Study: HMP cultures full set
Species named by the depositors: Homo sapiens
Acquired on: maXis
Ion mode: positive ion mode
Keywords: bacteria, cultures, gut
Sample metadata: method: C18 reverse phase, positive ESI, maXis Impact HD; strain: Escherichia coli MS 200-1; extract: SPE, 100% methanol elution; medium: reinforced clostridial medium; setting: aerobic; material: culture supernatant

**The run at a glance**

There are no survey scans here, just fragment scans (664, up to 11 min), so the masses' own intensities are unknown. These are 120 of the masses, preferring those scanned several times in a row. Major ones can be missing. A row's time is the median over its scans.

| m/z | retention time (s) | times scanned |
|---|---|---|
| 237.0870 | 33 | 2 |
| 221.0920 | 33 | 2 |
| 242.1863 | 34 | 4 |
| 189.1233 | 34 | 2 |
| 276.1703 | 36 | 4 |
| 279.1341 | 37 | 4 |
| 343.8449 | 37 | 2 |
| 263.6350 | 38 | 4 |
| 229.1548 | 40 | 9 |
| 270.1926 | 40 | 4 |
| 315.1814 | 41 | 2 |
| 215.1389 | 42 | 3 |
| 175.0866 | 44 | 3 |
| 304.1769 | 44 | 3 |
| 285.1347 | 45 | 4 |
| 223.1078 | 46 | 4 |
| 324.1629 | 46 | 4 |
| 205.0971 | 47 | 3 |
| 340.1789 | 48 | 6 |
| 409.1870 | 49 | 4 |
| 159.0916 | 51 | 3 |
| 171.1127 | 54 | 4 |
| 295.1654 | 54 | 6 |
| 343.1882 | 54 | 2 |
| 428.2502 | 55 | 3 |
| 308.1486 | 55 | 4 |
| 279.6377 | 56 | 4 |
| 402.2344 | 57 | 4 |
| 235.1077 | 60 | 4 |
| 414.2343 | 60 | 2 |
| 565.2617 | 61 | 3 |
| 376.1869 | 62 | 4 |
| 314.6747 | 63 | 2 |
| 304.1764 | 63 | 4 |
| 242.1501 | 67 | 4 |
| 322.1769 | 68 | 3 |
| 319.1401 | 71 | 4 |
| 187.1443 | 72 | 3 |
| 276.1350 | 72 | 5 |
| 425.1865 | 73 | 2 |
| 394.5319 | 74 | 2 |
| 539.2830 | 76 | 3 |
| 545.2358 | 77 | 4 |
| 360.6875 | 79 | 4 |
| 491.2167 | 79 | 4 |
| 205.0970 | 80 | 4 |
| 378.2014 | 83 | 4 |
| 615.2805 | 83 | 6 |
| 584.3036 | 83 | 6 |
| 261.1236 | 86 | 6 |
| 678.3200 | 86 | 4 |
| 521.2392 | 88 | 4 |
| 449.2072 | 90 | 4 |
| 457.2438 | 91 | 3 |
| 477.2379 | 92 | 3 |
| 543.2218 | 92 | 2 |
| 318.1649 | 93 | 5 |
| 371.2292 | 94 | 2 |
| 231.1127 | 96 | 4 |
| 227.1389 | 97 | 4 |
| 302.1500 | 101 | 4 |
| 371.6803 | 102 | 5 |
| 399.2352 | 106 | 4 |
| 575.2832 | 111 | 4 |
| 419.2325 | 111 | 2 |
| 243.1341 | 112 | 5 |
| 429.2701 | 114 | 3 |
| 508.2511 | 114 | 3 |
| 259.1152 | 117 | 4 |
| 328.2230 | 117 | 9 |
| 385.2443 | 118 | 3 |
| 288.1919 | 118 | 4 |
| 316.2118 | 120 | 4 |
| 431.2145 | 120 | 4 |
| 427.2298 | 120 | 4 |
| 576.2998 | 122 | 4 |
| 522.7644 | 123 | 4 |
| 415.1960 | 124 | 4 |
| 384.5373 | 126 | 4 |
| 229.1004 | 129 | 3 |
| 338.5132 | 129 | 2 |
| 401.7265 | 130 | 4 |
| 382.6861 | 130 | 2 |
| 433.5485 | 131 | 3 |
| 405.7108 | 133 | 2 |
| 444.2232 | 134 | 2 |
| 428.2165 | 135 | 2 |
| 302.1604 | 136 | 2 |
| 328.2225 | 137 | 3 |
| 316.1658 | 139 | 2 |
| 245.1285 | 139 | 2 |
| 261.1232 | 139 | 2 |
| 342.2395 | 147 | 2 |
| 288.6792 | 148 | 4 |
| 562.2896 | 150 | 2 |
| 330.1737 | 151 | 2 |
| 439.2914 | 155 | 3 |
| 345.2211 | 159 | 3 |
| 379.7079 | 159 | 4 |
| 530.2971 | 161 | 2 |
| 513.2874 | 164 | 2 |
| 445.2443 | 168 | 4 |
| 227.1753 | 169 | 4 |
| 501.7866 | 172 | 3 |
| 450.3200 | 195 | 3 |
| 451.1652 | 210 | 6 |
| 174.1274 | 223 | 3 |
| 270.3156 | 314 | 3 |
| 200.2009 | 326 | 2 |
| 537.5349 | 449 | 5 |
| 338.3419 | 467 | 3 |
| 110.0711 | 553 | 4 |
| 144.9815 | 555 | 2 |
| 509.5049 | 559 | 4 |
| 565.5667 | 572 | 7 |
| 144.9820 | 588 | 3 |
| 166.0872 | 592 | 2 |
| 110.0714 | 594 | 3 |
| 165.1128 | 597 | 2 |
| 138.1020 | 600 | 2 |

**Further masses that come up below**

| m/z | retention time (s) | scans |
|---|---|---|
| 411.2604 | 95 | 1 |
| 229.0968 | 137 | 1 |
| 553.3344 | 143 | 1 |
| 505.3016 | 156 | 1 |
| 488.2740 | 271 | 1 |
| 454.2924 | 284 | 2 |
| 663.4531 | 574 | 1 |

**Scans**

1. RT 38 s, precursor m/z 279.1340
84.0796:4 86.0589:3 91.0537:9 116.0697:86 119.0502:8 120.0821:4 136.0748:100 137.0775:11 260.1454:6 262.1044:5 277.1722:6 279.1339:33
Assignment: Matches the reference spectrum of tyrosyl-proline. Formula C14H18N2O4, ion [M+H]+, structure NC(Cc1ccc(O)cc1)C(=O)N1CCCC1C(=O)O. (Organic acids and derivatives > Carboxylic acids and derivatives).
Peak assignments:
- m/z 84.0796 C5H10N+
- m/z 91.0537 C7H7+ benzyl/tropylium
- m/z 116.0697 C5H10NO2+ (piece *N1CCCC1C(=O)O)
- m/z 136.0748 C8H10NO+ tyrosine immonium
- m/z 279.1339 precursor

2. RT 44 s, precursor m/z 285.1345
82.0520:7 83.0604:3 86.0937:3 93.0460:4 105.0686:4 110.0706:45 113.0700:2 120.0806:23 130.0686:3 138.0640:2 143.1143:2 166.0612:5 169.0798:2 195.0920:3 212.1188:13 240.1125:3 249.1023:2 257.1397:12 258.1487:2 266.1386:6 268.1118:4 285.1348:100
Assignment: [M+H]+ of C15H16N4O2; a weak lead is CYCLO(-HIS-PHE), O=C1NC(Cc2cnc[nH]2)C(=O)NC1Cc1ccccc1 or something close to it. Estimated probability 0.68. Likely class: Carboxylic acids and derivatives.
Peak assignments:
- m/z 83.0604 C4H7N2+
- m/z 105.0686 C8H9+
- m/z 110.0706 C5H8N3+
- m/z 113.0700 C5H9N2O+
- m/z 166.0612 C7H8N3O2+
- m/z 195.0920 C13H11N2+ loss of C2H6N2O2
- m/z 240.1125 C14H14N3O+ loss of CH3NO
- m/z 257.1397 C14H17N4O+ loss of CO
- m/z 285.1348 precursor

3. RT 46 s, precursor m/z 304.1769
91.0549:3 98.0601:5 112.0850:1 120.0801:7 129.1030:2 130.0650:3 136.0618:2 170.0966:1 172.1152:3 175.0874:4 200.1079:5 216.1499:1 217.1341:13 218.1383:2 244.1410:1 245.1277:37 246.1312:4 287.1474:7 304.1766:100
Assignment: [M+H]+ of C15H21N5O2; probably N=C(N)NCCCC1NC(=O)C(Cc2ccccc2)NC1=O or a near isomer. Estimated probability 0.74. Likely class: Carboxylic acids and derivatives.
Peak assignments:
- m/z 91.0549 C7H7+
- m/z 98.0601 C5H8NO+
- m/z 129.1030 C6H13N2O+
- m/z 130.0650 C9H8N+
- m/z 136.0618 C5H6N5+
- m/z 175.0874 C10H11N2O+
- m/z 200.1079 C13H14NO+
- m/z 217.1341 C13H17N2O+ loss of C2H5N3O
- m/z 245.1277 C14H17N2O2+ loss of CH5N3
- m/z 287.1474 C15H19N4O2+ loss of NH3
- m/z 304.1766 precursor

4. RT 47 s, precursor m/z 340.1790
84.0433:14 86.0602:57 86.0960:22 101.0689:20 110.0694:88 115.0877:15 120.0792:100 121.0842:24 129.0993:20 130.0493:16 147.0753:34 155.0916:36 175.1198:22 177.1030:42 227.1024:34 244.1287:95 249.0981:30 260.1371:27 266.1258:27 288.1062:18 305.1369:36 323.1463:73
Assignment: [M+H]+ of C18H21N5O2; a weak lead is Alogliptin, Cn1c(=O)cc(N2CCCC(N)C2)n(Cc2ccccc2C#N)c1=O or something close to it. This scan alone may not settle the call. Estimated probability 0.67.
Candidates for C18H21N5O2 [M+H]+, with the chance of each:
- Alogliptin, Cn1c(=O)cc(N2CCCC(N)C2)n(Cc2ccccc2C#N)c1=O, p=38%
- something else, p=62%
Peak assignments:
- m/z 84.0433 C4H6NO+
- m/z 86.0602 C4H8NO+
- m/z 86.0960 C5H12N+
- m/z 155.0916 C6H11N4O+
- m/z 175.1198 C6H15N4O2+
- m/z 177.1030 C10H13N2O+
- m/z 260.1371 C14H18N3O2+ loss of C4H4N2
- m/z 305.1369 C18H17N4O+ loss of H2O + NH3

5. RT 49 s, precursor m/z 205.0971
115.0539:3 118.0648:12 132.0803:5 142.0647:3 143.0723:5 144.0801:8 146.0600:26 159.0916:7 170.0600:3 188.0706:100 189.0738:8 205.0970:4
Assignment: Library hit: Tryptophan; C11H12N2O2; [M+H]+; NC(Cc1c[nH]c2ccccc12)C(=O)O. Alternative with the same formula: O=C(O)CNCc1c[nH]c2ccccc12. Class: Indoles and derivatives.
Peak assignments:
- m/z 115.0539 C9H7+ loss of C2H6N2O2
- m/z 118.0648 C8H8N+ loss of C3H5NO2
- m/z 132.0803 C9H10N+ loss of C2H3NO2
- m/z 142.0647 C10H8N+ loss of CH5NO2
- m/z 144.0801 C10H10N+ loss of CH3NO2
- m/z 146.0600 C9H8NO+ loss of C2H5NO
- m/z 159.0916 C10H11N2+ loss of CH2O2
- m/z 170.0600 C11H8NO+ loss of H2O + NH3
- m/z 188.0706 C11H10NO2+ loss of NH3
- m/z 205.0970 precursor

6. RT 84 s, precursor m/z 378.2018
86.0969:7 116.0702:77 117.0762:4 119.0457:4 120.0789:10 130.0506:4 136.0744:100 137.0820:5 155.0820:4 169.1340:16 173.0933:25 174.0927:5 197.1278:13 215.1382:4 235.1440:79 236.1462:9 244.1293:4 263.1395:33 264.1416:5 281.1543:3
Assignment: [M+H]+ of C19H27N3O5; a weak lead is Tyr-Val-Pro, CC(C)C(NC(=O)C(N)Cc1ccc(O)cc1)C(=O)N1CCCC1C(=O)O or something close to it. Estimated probability 0.67. Likely class: Carboxylic acids and derivatives.
Peak assignments:
- m/z 86.0969 C5H12N+
- m/z 116.0702 C5H10NO2+
- m/z 136.0744 C8H10NO+
- m/z 169.1340 C9H17N2O+
- m/z 173.0933 C10H11N3+•
- m/z 197.1278 C10H17N2O2+
- m/z 235.1440 C13H19N2O2+
- m/z 263.1395 C14H19N2O3+

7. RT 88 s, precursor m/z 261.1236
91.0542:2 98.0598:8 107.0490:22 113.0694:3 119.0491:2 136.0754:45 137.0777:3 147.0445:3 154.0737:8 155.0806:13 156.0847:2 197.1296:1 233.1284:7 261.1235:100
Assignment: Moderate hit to cyclo(tyrosyl-prolyl), O=C1C(Cc2ccc(O)cc2)N=C(O)C2CCCN12; C14H16N2O3 as [M+H]+. The formula is firmer than the structure. Compound class: Organic acids and derivatives > Carboxylic acids and derivatives.
Peak assignments:
- m/z 91.0542 C7H7+
- m/z 98.0598 C5H8NO+
- m/z 107.0490 C7H7O+
- m/z 113.0694 C5H9N2O+
- m/z 119.0491 C8H7O+
- m/z 136.0754 C8H10NO+
- m/z 147.0445 C9H7O2+
- m/z 154.0737 C7H10N2O2+•
- m/z 155.0806 C7H11N2O2+
- m/z 233.1284 C13H17N2O2+ loss of CO
- m/z 261.1235 precursor

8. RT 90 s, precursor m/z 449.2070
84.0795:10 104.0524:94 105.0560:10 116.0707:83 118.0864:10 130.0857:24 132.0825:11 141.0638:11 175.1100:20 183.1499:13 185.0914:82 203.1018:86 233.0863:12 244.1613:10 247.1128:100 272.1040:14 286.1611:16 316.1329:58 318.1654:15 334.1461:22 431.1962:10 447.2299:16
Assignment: [M+H]+ of C18H32N4O7S; a weak lead is CSCCC(NC(=O)C(NC(=O)C(N)C(C)O)C(C)O)C(=O)N1CCCC1C(=O)O or something close to it. Estimated probability 0.53. Likely class: Carboxylic acids and derivatives.
Peak assignments:
- m/z 84.0795 C5H10N+
- m/z 104.0524 C4H10NS+
- m/z 116.0707 C5H10NO2+
- m/z 118.0864 C5H12NO2+
- m/z 130.0857 C6H12NO2+
- m/z 183.1499 C10H19N2O+
- m/z 185.0914 C8H13N2O3+
- m/z 203.1018 C8H15N2O4+
- m/z 247.1128 C15H19OS+
- m/z 272.1040 C11H18N3O3S+
- m/z 286.1611 C9H24N3O7+
- m/z 316.1329 C13H22N3O4S+
- m/z 318.1654 C13H24N3O6+
- m/z 431.1962 C18H31N4O6S+ loss of H2O

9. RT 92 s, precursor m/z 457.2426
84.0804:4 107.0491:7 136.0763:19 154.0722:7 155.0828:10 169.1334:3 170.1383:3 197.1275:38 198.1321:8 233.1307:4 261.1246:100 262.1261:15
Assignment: [M+H]+ of C24H32N4O5; a weak lead is Mabetailiamide, CC(C)C1NC(=O)C2CCCN2C(=O)C(Cc2ccc(O)cc2)NC(=O)C2CCCN2C1=O or something close to it. Estimated probability 0.58. Likely class: Carboxylic acids and derivatives.
Peak assignments:
- m/z 84.0804 C5H10N+
- m/z 107.0491 C7H7O+
- m/z 136.0763 C8H10NO+
- m/z 197.1275 C10H17N2O2+

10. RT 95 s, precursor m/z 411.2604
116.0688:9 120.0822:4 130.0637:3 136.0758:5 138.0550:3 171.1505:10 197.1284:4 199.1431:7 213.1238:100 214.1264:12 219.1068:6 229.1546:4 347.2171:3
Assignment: [M+H]+ of C20H34N4O5; probably CC(C)C(N)C(=O)NC(C(=O)N1CCCC1C(=O)N1CCCC1C(=O)O)C(C)C or a near isomer. Estimated probability 0.73. Likely class: Polypeptides.
Peak assignments:
- m/z 136.0758 C8H10NO+
- m/z 199.1431 C10H19N2O2+
- m/z 213.1238 C10H17N2O3+
- m/z 219.1068 C7H15N4O4+
- m/z 229.1546 C11H21N2O3+

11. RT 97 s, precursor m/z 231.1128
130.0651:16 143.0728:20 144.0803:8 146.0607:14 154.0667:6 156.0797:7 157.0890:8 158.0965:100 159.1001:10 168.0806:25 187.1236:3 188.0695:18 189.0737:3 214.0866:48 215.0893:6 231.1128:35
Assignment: [M+H]+ of Tetrahydroharman-3-carboxylic acid (C13H14N2O2); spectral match. CC1NC(C(=O)O)Cc2c1[nH]c1ccccc21. Class: Harmala alkaloids.
Peak assignments:
- m/z 130.0651 C9H8N+ indolylmethyl (quinolinium)
- m/z 143.0728 C10H9N+•
- m/z 144.0803 C10H10N+ loss of C3H5NO2
- m/z 146.0607 C9H8NO+ loss of C4H7NO
- m/z 158.0965 C11H12N+ loss of C2H3NO2
- m/z 168.0806 C12H10N+ loss of CH5NO2
- m/z 188.0695 C11H10NO2+ loss of C2H5N
- m/z 214.0866 C13H12NO2+ loss of NH3
- m/z 231.1128 precursor

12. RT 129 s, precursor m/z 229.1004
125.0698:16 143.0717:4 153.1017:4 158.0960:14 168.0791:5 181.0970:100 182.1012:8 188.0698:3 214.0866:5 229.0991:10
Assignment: [M+H]+ of C10H16N2O2S; a weak lead is cyclo(methionylpropyl), CSCCC1NC(=O)C2CCCN2C1=O or something close to it. Estimated probability 0.64. Likely class: Carboxylic acids and derivatives.
Peak assignments:
- m/z 125.0698 C6H9N2O+
- m/z 153.1017 C8H13N2O+ loss of C2H4OS
- m/z 181.0970 C9H13N2O2+ loss of CH4S
- m/z 229.0991 precursor

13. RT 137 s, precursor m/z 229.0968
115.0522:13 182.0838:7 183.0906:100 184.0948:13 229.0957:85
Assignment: Likely CC1=NC(C(=O)O)Cc2c1[nH]c1ccccc21 (C13H12N2O2, [M+H]+). Estimated probability 0.70.
Candidates for C13H12N2O2 [M+H]+, with the chance of each:
- CC1=NC(C(=O)O)Cc2c1[nH]c1ccccc21, p=70%
- something else, p=30%
Peak assignments:
- m/z 183.0906 C12H11N2+ loss of CH2O2
- m/z 229.0957 precursor

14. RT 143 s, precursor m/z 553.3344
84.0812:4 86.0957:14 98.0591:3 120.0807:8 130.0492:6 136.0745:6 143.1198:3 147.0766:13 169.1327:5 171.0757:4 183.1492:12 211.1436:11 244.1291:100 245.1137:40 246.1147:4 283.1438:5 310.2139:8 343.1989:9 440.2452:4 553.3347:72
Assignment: [M+H]+ of C26H44N6O7; a weak lead is CC(C)CC(N)C(=O)N1CCCC1C(=O)NC(C(=O)N1CCCC1C(=O)NC(CCC(N)=O)C(=O)O)C(C)C or something close to it. Estimated probability 0.57.
Peak assignments:
- m/z 86.0957 C5H12N+
- m/z 130.0492 C5H8NO3+
- m/z 136.0745 C8H10NO+
- m/z 147.0766 C5H11N2O3+
- m/z 169.1327 C9H17N2O+
- m/z 171.0757 C7H11N2O3+
- m/z 183.1492 C10H19N2O+
- m/z 211.1436 C11H19N2O2+
- m/z 244.1291 C10H18N3O4+
- m/z 283.1438 C17H19N2O2+
- m/z 553.3347 precursor

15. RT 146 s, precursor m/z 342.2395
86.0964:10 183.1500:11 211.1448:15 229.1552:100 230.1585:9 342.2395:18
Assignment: [M+H]+, C17H31N3O4, CCC(C)C(N)C(=O)N1CCCC1C(=O)NC(C(=O)O)C(C)CC, diprotin A [level 2] A positional isomer or stereoisomer could give the same spectrum. Belongs to Carboxylic acids and derivatives.
Peak assignments:
- m/z 86.0964 C5H12N+
- m/z 183.1500 C10H19N2O+
- m/z 211.1448 C11H19N2O2+
- m/z 229.1552 C11H21N2O3+
- m/z 342.2395 precursor

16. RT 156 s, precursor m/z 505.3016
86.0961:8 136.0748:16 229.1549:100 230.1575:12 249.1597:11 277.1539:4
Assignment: [M+H]+ of C26H40N4O6; a weak lead is CCC(C)C(NC(=O)C1CCCN1C(=O)C(NC(=O)C(N)Cc1ccc(O)cc1)C(C)CC)C(=O)O or something close to it. Estimated probability 0.53. Likely class: Polypeptides.
Candidates for C26H40N4O6 [M+H]+, with the chance of each:
- CCC(C)C(NC(=O)C1CCCN1C(=O)C(NC(=O)C(N)Cc1ccc(O)cc1)C(C)CC)C(=O)O, p=38%
- CCC(C)C(NC(=O)C1CCCN1C(=O)C(CC(C)C)NC(=O)C(N)Cc1ccc(O)cc1)C(=O)O (in silico), p=3%
- CCC(C)C(NC(=O)C(N)Cc1ccc(O)cc1)C(=O)N1CCCC1C(=O)NC(CC(C)C)C(=O)O (in silico), p=3%
- something else, p=56%
Peak assignments:
- m/z 86.0961 C5H12N+
- m/z 136.0748 C8H10NO+
- m/z 229.1549 C11H21N2O3+
- m/z 249.1597 C14H21N2O2+

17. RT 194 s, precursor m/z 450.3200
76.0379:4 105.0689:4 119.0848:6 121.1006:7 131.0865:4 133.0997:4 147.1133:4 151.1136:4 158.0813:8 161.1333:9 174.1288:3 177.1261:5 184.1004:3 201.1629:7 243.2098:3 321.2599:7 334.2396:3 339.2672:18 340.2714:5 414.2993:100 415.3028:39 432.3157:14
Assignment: [M+H]+ of C26H43NO5: Glycoursodeoxycholic acid, CC(CCC(=O)NCC(=O)O)C1CCC2C3C(O)CC4CC(O)CCC4(C)C3CCC12C, or an isomer much like it. Estimated probability 0.95. Likely class: Steroids and steroid derivatives.
Peak assignments:
- m/z 119.0848 C9H11+
- m/z 121.1006 C9H13+
- m/z 133.0997 C10H13+
- m/z 158.0813 C7H12NO3+
- m/z 177.1261 C12H17O+
- m/z 201.1629 C15H21+
- m/z 339.2672 C24H35O+
- m/z 414.2993 C26H40NO3+ loss of 2 H2O

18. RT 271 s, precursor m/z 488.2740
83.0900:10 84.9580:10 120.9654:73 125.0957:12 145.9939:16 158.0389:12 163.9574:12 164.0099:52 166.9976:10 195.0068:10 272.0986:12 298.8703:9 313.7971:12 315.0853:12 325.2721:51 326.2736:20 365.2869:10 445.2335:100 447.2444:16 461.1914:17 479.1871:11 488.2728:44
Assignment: Probably LPE 17:1, C22H44NO7P, as [M+Na]+. Estimated probability 0.75.
Peak assignments:
- m/z 125.0957 C8H13O+
- m/z 445.2335 C20H39NaO7P+ loss of C2H5N
- m/z 447.2444 C20H41NaO7P+ loss of C2H3N
- m/z 488.2728 precursor

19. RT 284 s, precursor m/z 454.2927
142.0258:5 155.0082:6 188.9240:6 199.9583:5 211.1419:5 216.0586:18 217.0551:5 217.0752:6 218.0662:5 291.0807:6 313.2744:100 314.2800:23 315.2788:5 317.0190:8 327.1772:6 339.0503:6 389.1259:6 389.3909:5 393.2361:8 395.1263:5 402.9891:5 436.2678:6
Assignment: [M+H]+ of LPE 16:0, C21H44NO7P (rule-based lipid annotation). Branching and the place of the chain on the backbone are not determined.
Peak assignments:
- m/z 142.0258 C2H9NO4P+
- m/z 313.2744 C19H37O3+
- m/z 393.2361 C19H38O6P+ loss of C2H7NO

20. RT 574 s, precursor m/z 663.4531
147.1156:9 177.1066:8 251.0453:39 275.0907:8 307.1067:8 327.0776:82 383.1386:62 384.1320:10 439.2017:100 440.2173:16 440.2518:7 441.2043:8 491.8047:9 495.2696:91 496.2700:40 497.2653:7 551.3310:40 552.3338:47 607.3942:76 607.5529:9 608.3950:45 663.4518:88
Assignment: Likely Tris(2,4-di-tert-butylphenyl)phosphate, CC(C)(C)c1ccc(OP(=O)(Oc2ccc(C(C)(C)C)cc2C(C)(C)C)Oc2ccc(C(C)(C)C)cc2C(C)(C)C)c(C(C)(C)C)c1 (C42H63O4P, [M+H]+). Estimated probability 0.80. Likely class: Organic phosphoric acids and derivatives.
Candidates for C42H63O4P [M+H]+, with the chance of each:
- Tris(2,4-di-tert-butylphenyl)phosphate, CC(C)(C)c1ccc(OP(=O)(Oc2ccc(C(C)(C)C)cc2C(C)(C)C)Oc2ccc(C(C)(C)C)cc2C(C)(C)C)c(C(C)(C)C)c1, p=80%
- something else, p=20%
Peak assignments:
- m/z 147.1156 C11H15+
- m/z 251.0453 C12H12O4P+
- m/z 307.1067 C16H20O4P+
- m/z 383.1386 C22H24O4P+
- m/z 439.2017 C26H32O4P+
- m/z 551.3310 C34H48O4P+
- m/z 552.3338 C34H49O4P+•
- m/z 608.3950 C38H57O4P+•
- m/z 663.4518 precursor

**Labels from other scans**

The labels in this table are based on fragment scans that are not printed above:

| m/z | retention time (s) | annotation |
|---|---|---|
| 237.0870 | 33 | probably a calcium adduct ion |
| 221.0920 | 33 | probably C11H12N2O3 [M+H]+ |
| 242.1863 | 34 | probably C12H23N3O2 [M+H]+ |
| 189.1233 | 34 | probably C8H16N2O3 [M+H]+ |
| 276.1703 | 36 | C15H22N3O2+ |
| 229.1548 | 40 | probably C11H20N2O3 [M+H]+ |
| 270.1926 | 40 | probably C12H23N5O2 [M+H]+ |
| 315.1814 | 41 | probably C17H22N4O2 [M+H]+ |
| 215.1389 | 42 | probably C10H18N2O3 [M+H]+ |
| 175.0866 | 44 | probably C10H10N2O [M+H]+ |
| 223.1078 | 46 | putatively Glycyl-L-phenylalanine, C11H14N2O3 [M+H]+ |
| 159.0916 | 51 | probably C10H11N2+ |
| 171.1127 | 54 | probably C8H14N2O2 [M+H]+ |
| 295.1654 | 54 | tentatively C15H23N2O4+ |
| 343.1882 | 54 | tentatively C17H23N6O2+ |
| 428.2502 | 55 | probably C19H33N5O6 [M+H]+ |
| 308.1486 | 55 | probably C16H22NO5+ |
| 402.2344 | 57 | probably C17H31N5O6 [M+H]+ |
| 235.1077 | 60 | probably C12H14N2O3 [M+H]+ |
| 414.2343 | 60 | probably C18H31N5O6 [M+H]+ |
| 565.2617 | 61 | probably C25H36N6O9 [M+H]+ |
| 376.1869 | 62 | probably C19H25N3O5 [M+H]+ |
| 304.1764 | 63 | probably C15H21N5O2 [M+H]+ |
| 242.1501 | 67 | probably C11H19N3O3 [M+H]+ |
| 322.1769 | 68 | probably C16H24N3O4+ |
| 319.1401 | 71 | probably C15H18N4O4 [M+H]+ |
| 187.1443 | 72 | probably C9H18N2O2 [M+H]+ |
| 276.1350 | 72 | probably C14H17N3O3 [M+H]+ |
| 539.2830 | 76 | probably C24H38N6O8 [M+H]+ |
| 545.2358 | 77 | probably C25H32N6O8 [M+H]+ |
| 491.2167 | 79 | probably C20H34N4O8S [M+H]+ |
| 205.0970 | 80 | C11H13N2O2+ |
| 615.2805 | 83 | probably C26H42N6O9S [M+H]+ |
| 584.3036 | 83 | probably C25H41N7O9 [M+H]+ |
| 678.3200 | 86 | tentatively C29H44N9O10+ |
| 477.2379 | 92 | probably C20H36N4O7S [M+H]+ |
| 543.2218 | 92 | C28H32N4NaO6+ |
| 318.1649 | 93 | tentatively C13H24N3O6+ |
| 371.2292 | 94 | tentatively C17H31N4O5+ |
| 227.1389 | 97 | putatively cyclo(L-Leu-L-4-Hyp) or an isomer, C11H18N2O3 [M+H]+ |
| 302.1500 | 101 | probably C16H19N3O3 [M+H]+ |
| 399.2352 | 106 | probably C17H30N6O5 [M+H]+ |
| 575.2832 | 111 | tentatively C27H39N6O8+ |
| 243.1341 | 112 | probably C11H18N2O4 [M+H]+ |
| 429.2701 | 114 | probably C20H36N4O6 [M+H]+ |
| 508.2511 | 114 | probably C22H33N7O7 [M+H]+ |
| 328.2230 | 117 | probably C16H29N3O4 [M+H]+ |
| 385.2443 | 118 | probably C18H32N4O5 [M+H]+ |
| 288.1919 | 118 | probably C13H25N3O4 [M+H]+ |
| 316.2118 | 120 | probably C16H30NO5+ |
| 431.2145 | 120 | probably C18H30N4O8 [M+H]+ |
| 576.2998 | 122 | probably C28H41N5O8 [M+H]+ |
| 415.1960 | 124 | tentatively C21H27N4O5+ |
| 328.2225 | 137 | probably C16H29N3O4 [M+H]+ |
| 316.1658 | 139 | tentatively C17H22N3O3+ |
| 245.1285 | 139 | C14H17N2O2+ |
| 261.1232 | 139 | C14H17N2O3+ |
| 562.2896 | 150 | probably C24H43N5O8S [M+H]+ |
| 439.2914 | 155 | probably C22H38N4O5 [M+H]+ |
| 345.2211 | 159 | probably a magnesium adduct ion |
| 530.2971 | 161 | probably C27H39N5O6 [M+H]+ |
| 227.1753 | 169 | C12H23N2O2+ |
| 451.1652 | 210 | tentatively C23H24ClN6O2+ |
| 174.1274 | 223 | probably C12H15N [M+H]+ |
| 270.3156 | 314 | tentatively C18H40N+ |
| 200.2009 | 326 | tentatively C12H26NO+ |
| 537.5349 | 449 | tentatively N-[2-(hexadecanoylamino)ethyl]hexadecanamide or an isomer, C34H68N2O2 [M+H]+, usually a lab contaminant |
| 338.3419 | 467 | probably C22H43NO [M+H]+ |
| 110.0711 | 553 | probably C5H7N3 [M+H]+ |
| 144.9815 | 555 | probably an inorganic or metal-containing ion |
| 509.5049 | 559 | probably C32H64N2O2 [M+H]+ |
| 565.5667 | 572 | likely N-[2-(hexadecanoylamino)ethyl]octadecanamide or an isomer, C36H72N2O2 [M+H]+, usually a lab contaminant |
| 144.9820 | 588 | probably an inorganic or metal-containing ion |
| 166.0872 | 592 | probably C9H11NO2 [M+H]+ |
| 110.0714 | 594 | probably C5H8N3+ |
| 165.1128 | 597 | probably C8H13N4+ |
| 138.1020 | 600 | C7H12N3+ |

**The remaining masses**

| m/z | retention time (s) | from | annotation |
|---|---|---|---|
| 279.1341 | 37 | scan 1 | putatively tyrosyl-proline, C14H18N2O4 [M+H]+ |
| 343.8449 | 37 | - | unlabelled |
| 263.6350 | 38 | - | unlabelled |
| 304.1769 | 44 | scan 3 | likely N=C(N)NCCCC1NC(=O)C(Cc2ccccc2)NC1=O or an isomer, C15H21N5O2 [M+H]+ |
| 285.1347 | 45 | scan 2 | tentatively CYCLO(-HIS-PHE) or an isomer, C15H16N4O2 [M+H]+ |
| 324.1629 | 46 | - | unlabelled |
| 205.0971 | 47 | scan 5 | putatively Tryptophan or an isomer, C11H12N2O2 [M+H]+ |
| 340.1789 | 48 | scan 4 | tentatively Alogliptin or an isomer, C18H21N5O2 [M+H]+ |
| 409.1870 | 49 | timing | probably [2M+H]+ of the molecule that gives 205.0971 (putatively Tryptophan or an isomer) |
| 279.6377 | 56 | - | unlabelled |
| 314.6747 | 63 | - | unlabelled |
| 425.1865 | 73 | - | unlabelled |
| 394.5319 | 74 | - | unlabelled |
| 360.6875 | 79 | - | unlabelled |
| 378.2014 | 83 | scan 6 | tentatively Tyr-Val-Pro or an isomer, C19H27N3O5 [M+H]+ |
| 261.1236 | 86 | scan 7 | tentatively cyclo(tyrosyl-prolyl) or an isomer, C14H16N2O3 [M+H]+ |
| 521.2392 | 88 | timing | probably [2M+H]+ of the molecule that gives 261.1236 (tentatively cyclo(tyrosyl-prolyl) or an isomer) |
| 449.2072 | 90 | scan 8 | tentatively CSCCC(NC(=O)C(NC(=O)C(N)C(C)O)C(C)O)C(=O)N1CCCC1C(=O)O or an isomer, C18H32N4O7S [M+H]+ |
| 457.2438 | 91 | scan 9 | tentatively Mabetailiamide or an isomer, C24H32N4O5 [M+H]+ |
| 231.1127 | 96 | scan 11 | putatively Tetrahydroharman-3-carboxylic acid, C13H14N2O2 [M+H]+ |
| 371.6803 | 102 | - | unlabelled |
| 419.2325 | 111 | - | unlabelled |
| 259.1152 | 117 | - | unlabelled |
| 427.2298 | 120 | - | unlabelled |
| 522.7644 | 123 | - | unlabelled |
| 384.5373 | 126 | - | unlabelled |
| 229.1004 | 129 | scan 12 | tentatively cyclo(methionylpropyl) or an isomer, C10H16N2O2S [M+H]+ |
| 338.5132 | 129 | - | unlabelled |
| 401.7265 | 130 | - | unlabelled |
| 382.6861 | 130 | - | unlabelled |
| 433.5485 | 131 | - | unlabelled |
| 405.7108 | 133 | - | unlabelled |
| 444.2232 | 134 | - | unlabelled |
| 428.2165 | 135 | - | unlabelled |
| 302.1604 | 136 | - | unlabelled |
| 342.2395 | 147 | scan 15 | putatively diprotin A or an isomer, C17H31N3O4 [M+H]+ |
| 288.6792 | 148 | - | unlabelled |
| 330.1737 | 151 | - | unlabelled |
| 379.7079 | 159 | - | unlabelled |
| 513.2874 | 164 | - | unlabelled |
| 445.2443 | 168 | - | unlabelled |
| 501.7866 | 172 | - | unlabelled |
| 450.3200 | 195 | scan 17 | Glycoursodeoxycholic acid or an isomer, C26H43NO5 [M+H]+ |
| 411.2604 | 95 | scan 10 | likely CC(C)C(N)C(=O)NC(C(=O)N1CCCC1C(=O)N1CCCC1C(=O)O)C(C)C or an isomer, C20H34N4O5 [M+H]+ |
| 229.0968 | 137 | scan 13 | likely CC1=NC(C(=O)O)Cc2c1[nH]c1ccccc21, C13H12N2O2 [M+H]+ |
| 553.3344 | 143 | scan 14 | tentatively CC(C)CC(N)C(=O)N1CCCC1C(=O)NC(C(=O)N1CCCC1C(=O)NC(CCC(N)=O)C(=O)O)C(C)C or an isomer, C26H44N6O7 [M+H]+ |
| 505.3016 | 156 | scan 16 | tentatively CCC(C)C(NC(=O)C1CCCN1C(=O)C(NC(=O)C(N)Cc1ccc(O)cc1)C(C)CC)C(=O)O or an isomer, C26H40N4O6 [M+H]+ |
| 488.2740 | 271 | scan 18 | likely LPE 17:1, C22H44NO7P [M+Na]+ |
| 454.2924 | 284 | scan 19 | LPE 16:0, C21H44NO7P [M+H]+ |
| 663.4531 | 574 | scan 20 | likely Tris(2,4-di-tert-butylphenyl)phosphate, C42H63O4P [M+H]+, usually a lab contaminant |

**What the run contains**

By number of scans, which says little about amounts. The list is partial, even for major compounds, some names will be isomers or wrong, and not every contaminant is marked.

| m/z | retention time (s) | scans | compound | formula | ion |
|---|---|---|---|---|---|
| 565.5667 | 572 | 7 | likely N-[2-(hexadecanoylamino)ethyl]octadecanamide or an isomer, usually a lab contaminant | C36H72N2O2 | [M+H]+ |
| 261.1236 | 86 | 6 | tentatively cyclo(tyrosyl-prolyl) or an isomer | C14H16N2O3 | [M+H]+ |
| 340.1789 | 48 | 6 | tentatively Alogliptin or an isomer | C18H21N5O2 | [M+H]+ |
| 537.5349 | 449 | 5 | tentatively N-[2-(hexadecanoylamino)ethyl]hexadecanamide or an isomer, usually a lab contaminant | C34H68N2O2 | [M+H]+ |
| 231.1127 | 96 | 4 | putatively Tetrahydroharman-3-carboxylic acid | C13H14N2O2 | [M+H]+ |
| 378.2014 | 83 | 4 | tentatively Tyr-Val-Pro or an isomer | C19H27N3O5 | [M+H]+ |
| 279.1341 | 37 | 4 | putatively tyrosyl-proline | C14H18N2O4 | [M+H]+ |
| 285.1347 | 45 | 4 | tentatively CYCLO(-HIS-PHE) or an isomer | C15H16N4O2 | [M+H]+ |
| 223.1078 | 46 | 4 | putatively Glycyl-L-phenylalanine | C11H14N2O3 | [M+H]+ |
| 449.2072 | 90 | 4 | tentatively CSCCC(NC(=O)C(NC(=O)C(N)C(C)O)C(C)O)C(=O)N1CCCC1C(=O)O or an isomer | C18H32N4O7S | [M+H]+ |
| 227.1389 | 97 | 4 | putatively cyclo(L-Leu-L-4-Hyp) or an isomer | C11H18N2O3 | [M+H]+ |
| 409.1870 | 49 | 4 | putatively Tryptophan or an isomer | C11H12N2O2 | probably [2M+H]+ |
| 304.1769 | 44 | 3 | likely N=C(N)NCCCC1NC(=O)C(Cc2ccccc2)NC1=O or an isomer | C15H21N5O2 | [M+H]+ |
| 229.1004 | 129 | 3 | tentatively cyclo(methionylpropyl) or an isomer | C10H16N2O2S | [M+H]+ |
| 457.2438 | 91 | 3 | tentatively Mabetailiamide or an isomer | C24H32N4O5 | [M+H]+ |
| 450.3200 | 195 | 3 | Glycoursodeoxycholic acid or an isomer | C26H43NO5 | [M+H]+ |
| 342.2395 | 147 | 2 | putatively diprotin A or an isomer | C17H31N3O4 | [M+H]+ |
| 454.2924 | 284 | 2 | LPE 16:0 | C21H44NO7P | [M+H]+ |
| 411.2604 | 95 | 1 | likely CC(C)C(N)C(=O)NC(C(=O)N1CCCC1C(=O)N1CCCC1C(=O)O)C(C)C or an isomer | C20H34N4O5 | [M+H]+ |
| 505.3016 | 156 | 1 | tentatively CCC(C)C(NC(=O)C1CCCN1C(=O)C(NC(=O)C(N)Cc1ccc(O)cc1)C(C)CC)C(=O)O or an isomer | C26H40N4O6 | [M+H]+ |
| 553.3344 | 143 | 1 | tentatively CC(C)CC(N)C(=O)N1CCCC1C(=O)NC(C(=O)N1CCCC1C(=O)NC(CCC(N)=O)C(=O)O)C(C)C or an isomer | C26H44N6O7 | [M+H]+ |
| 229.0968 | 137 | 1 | likely CC1=NC(C(=O)O)Cc2c1[nH]c1ccccc21 | C13H12N2O2 | [M+H]+ |
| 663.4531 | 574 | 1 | likely Tris(2,4-di-tert-butylphenyl)phosphate, usually a lab contaminant | C42H63O4P | [M+H]+ |
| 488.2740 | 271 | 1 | likely LPE 17:1 | C22H44NO7P | [M+Na]+ |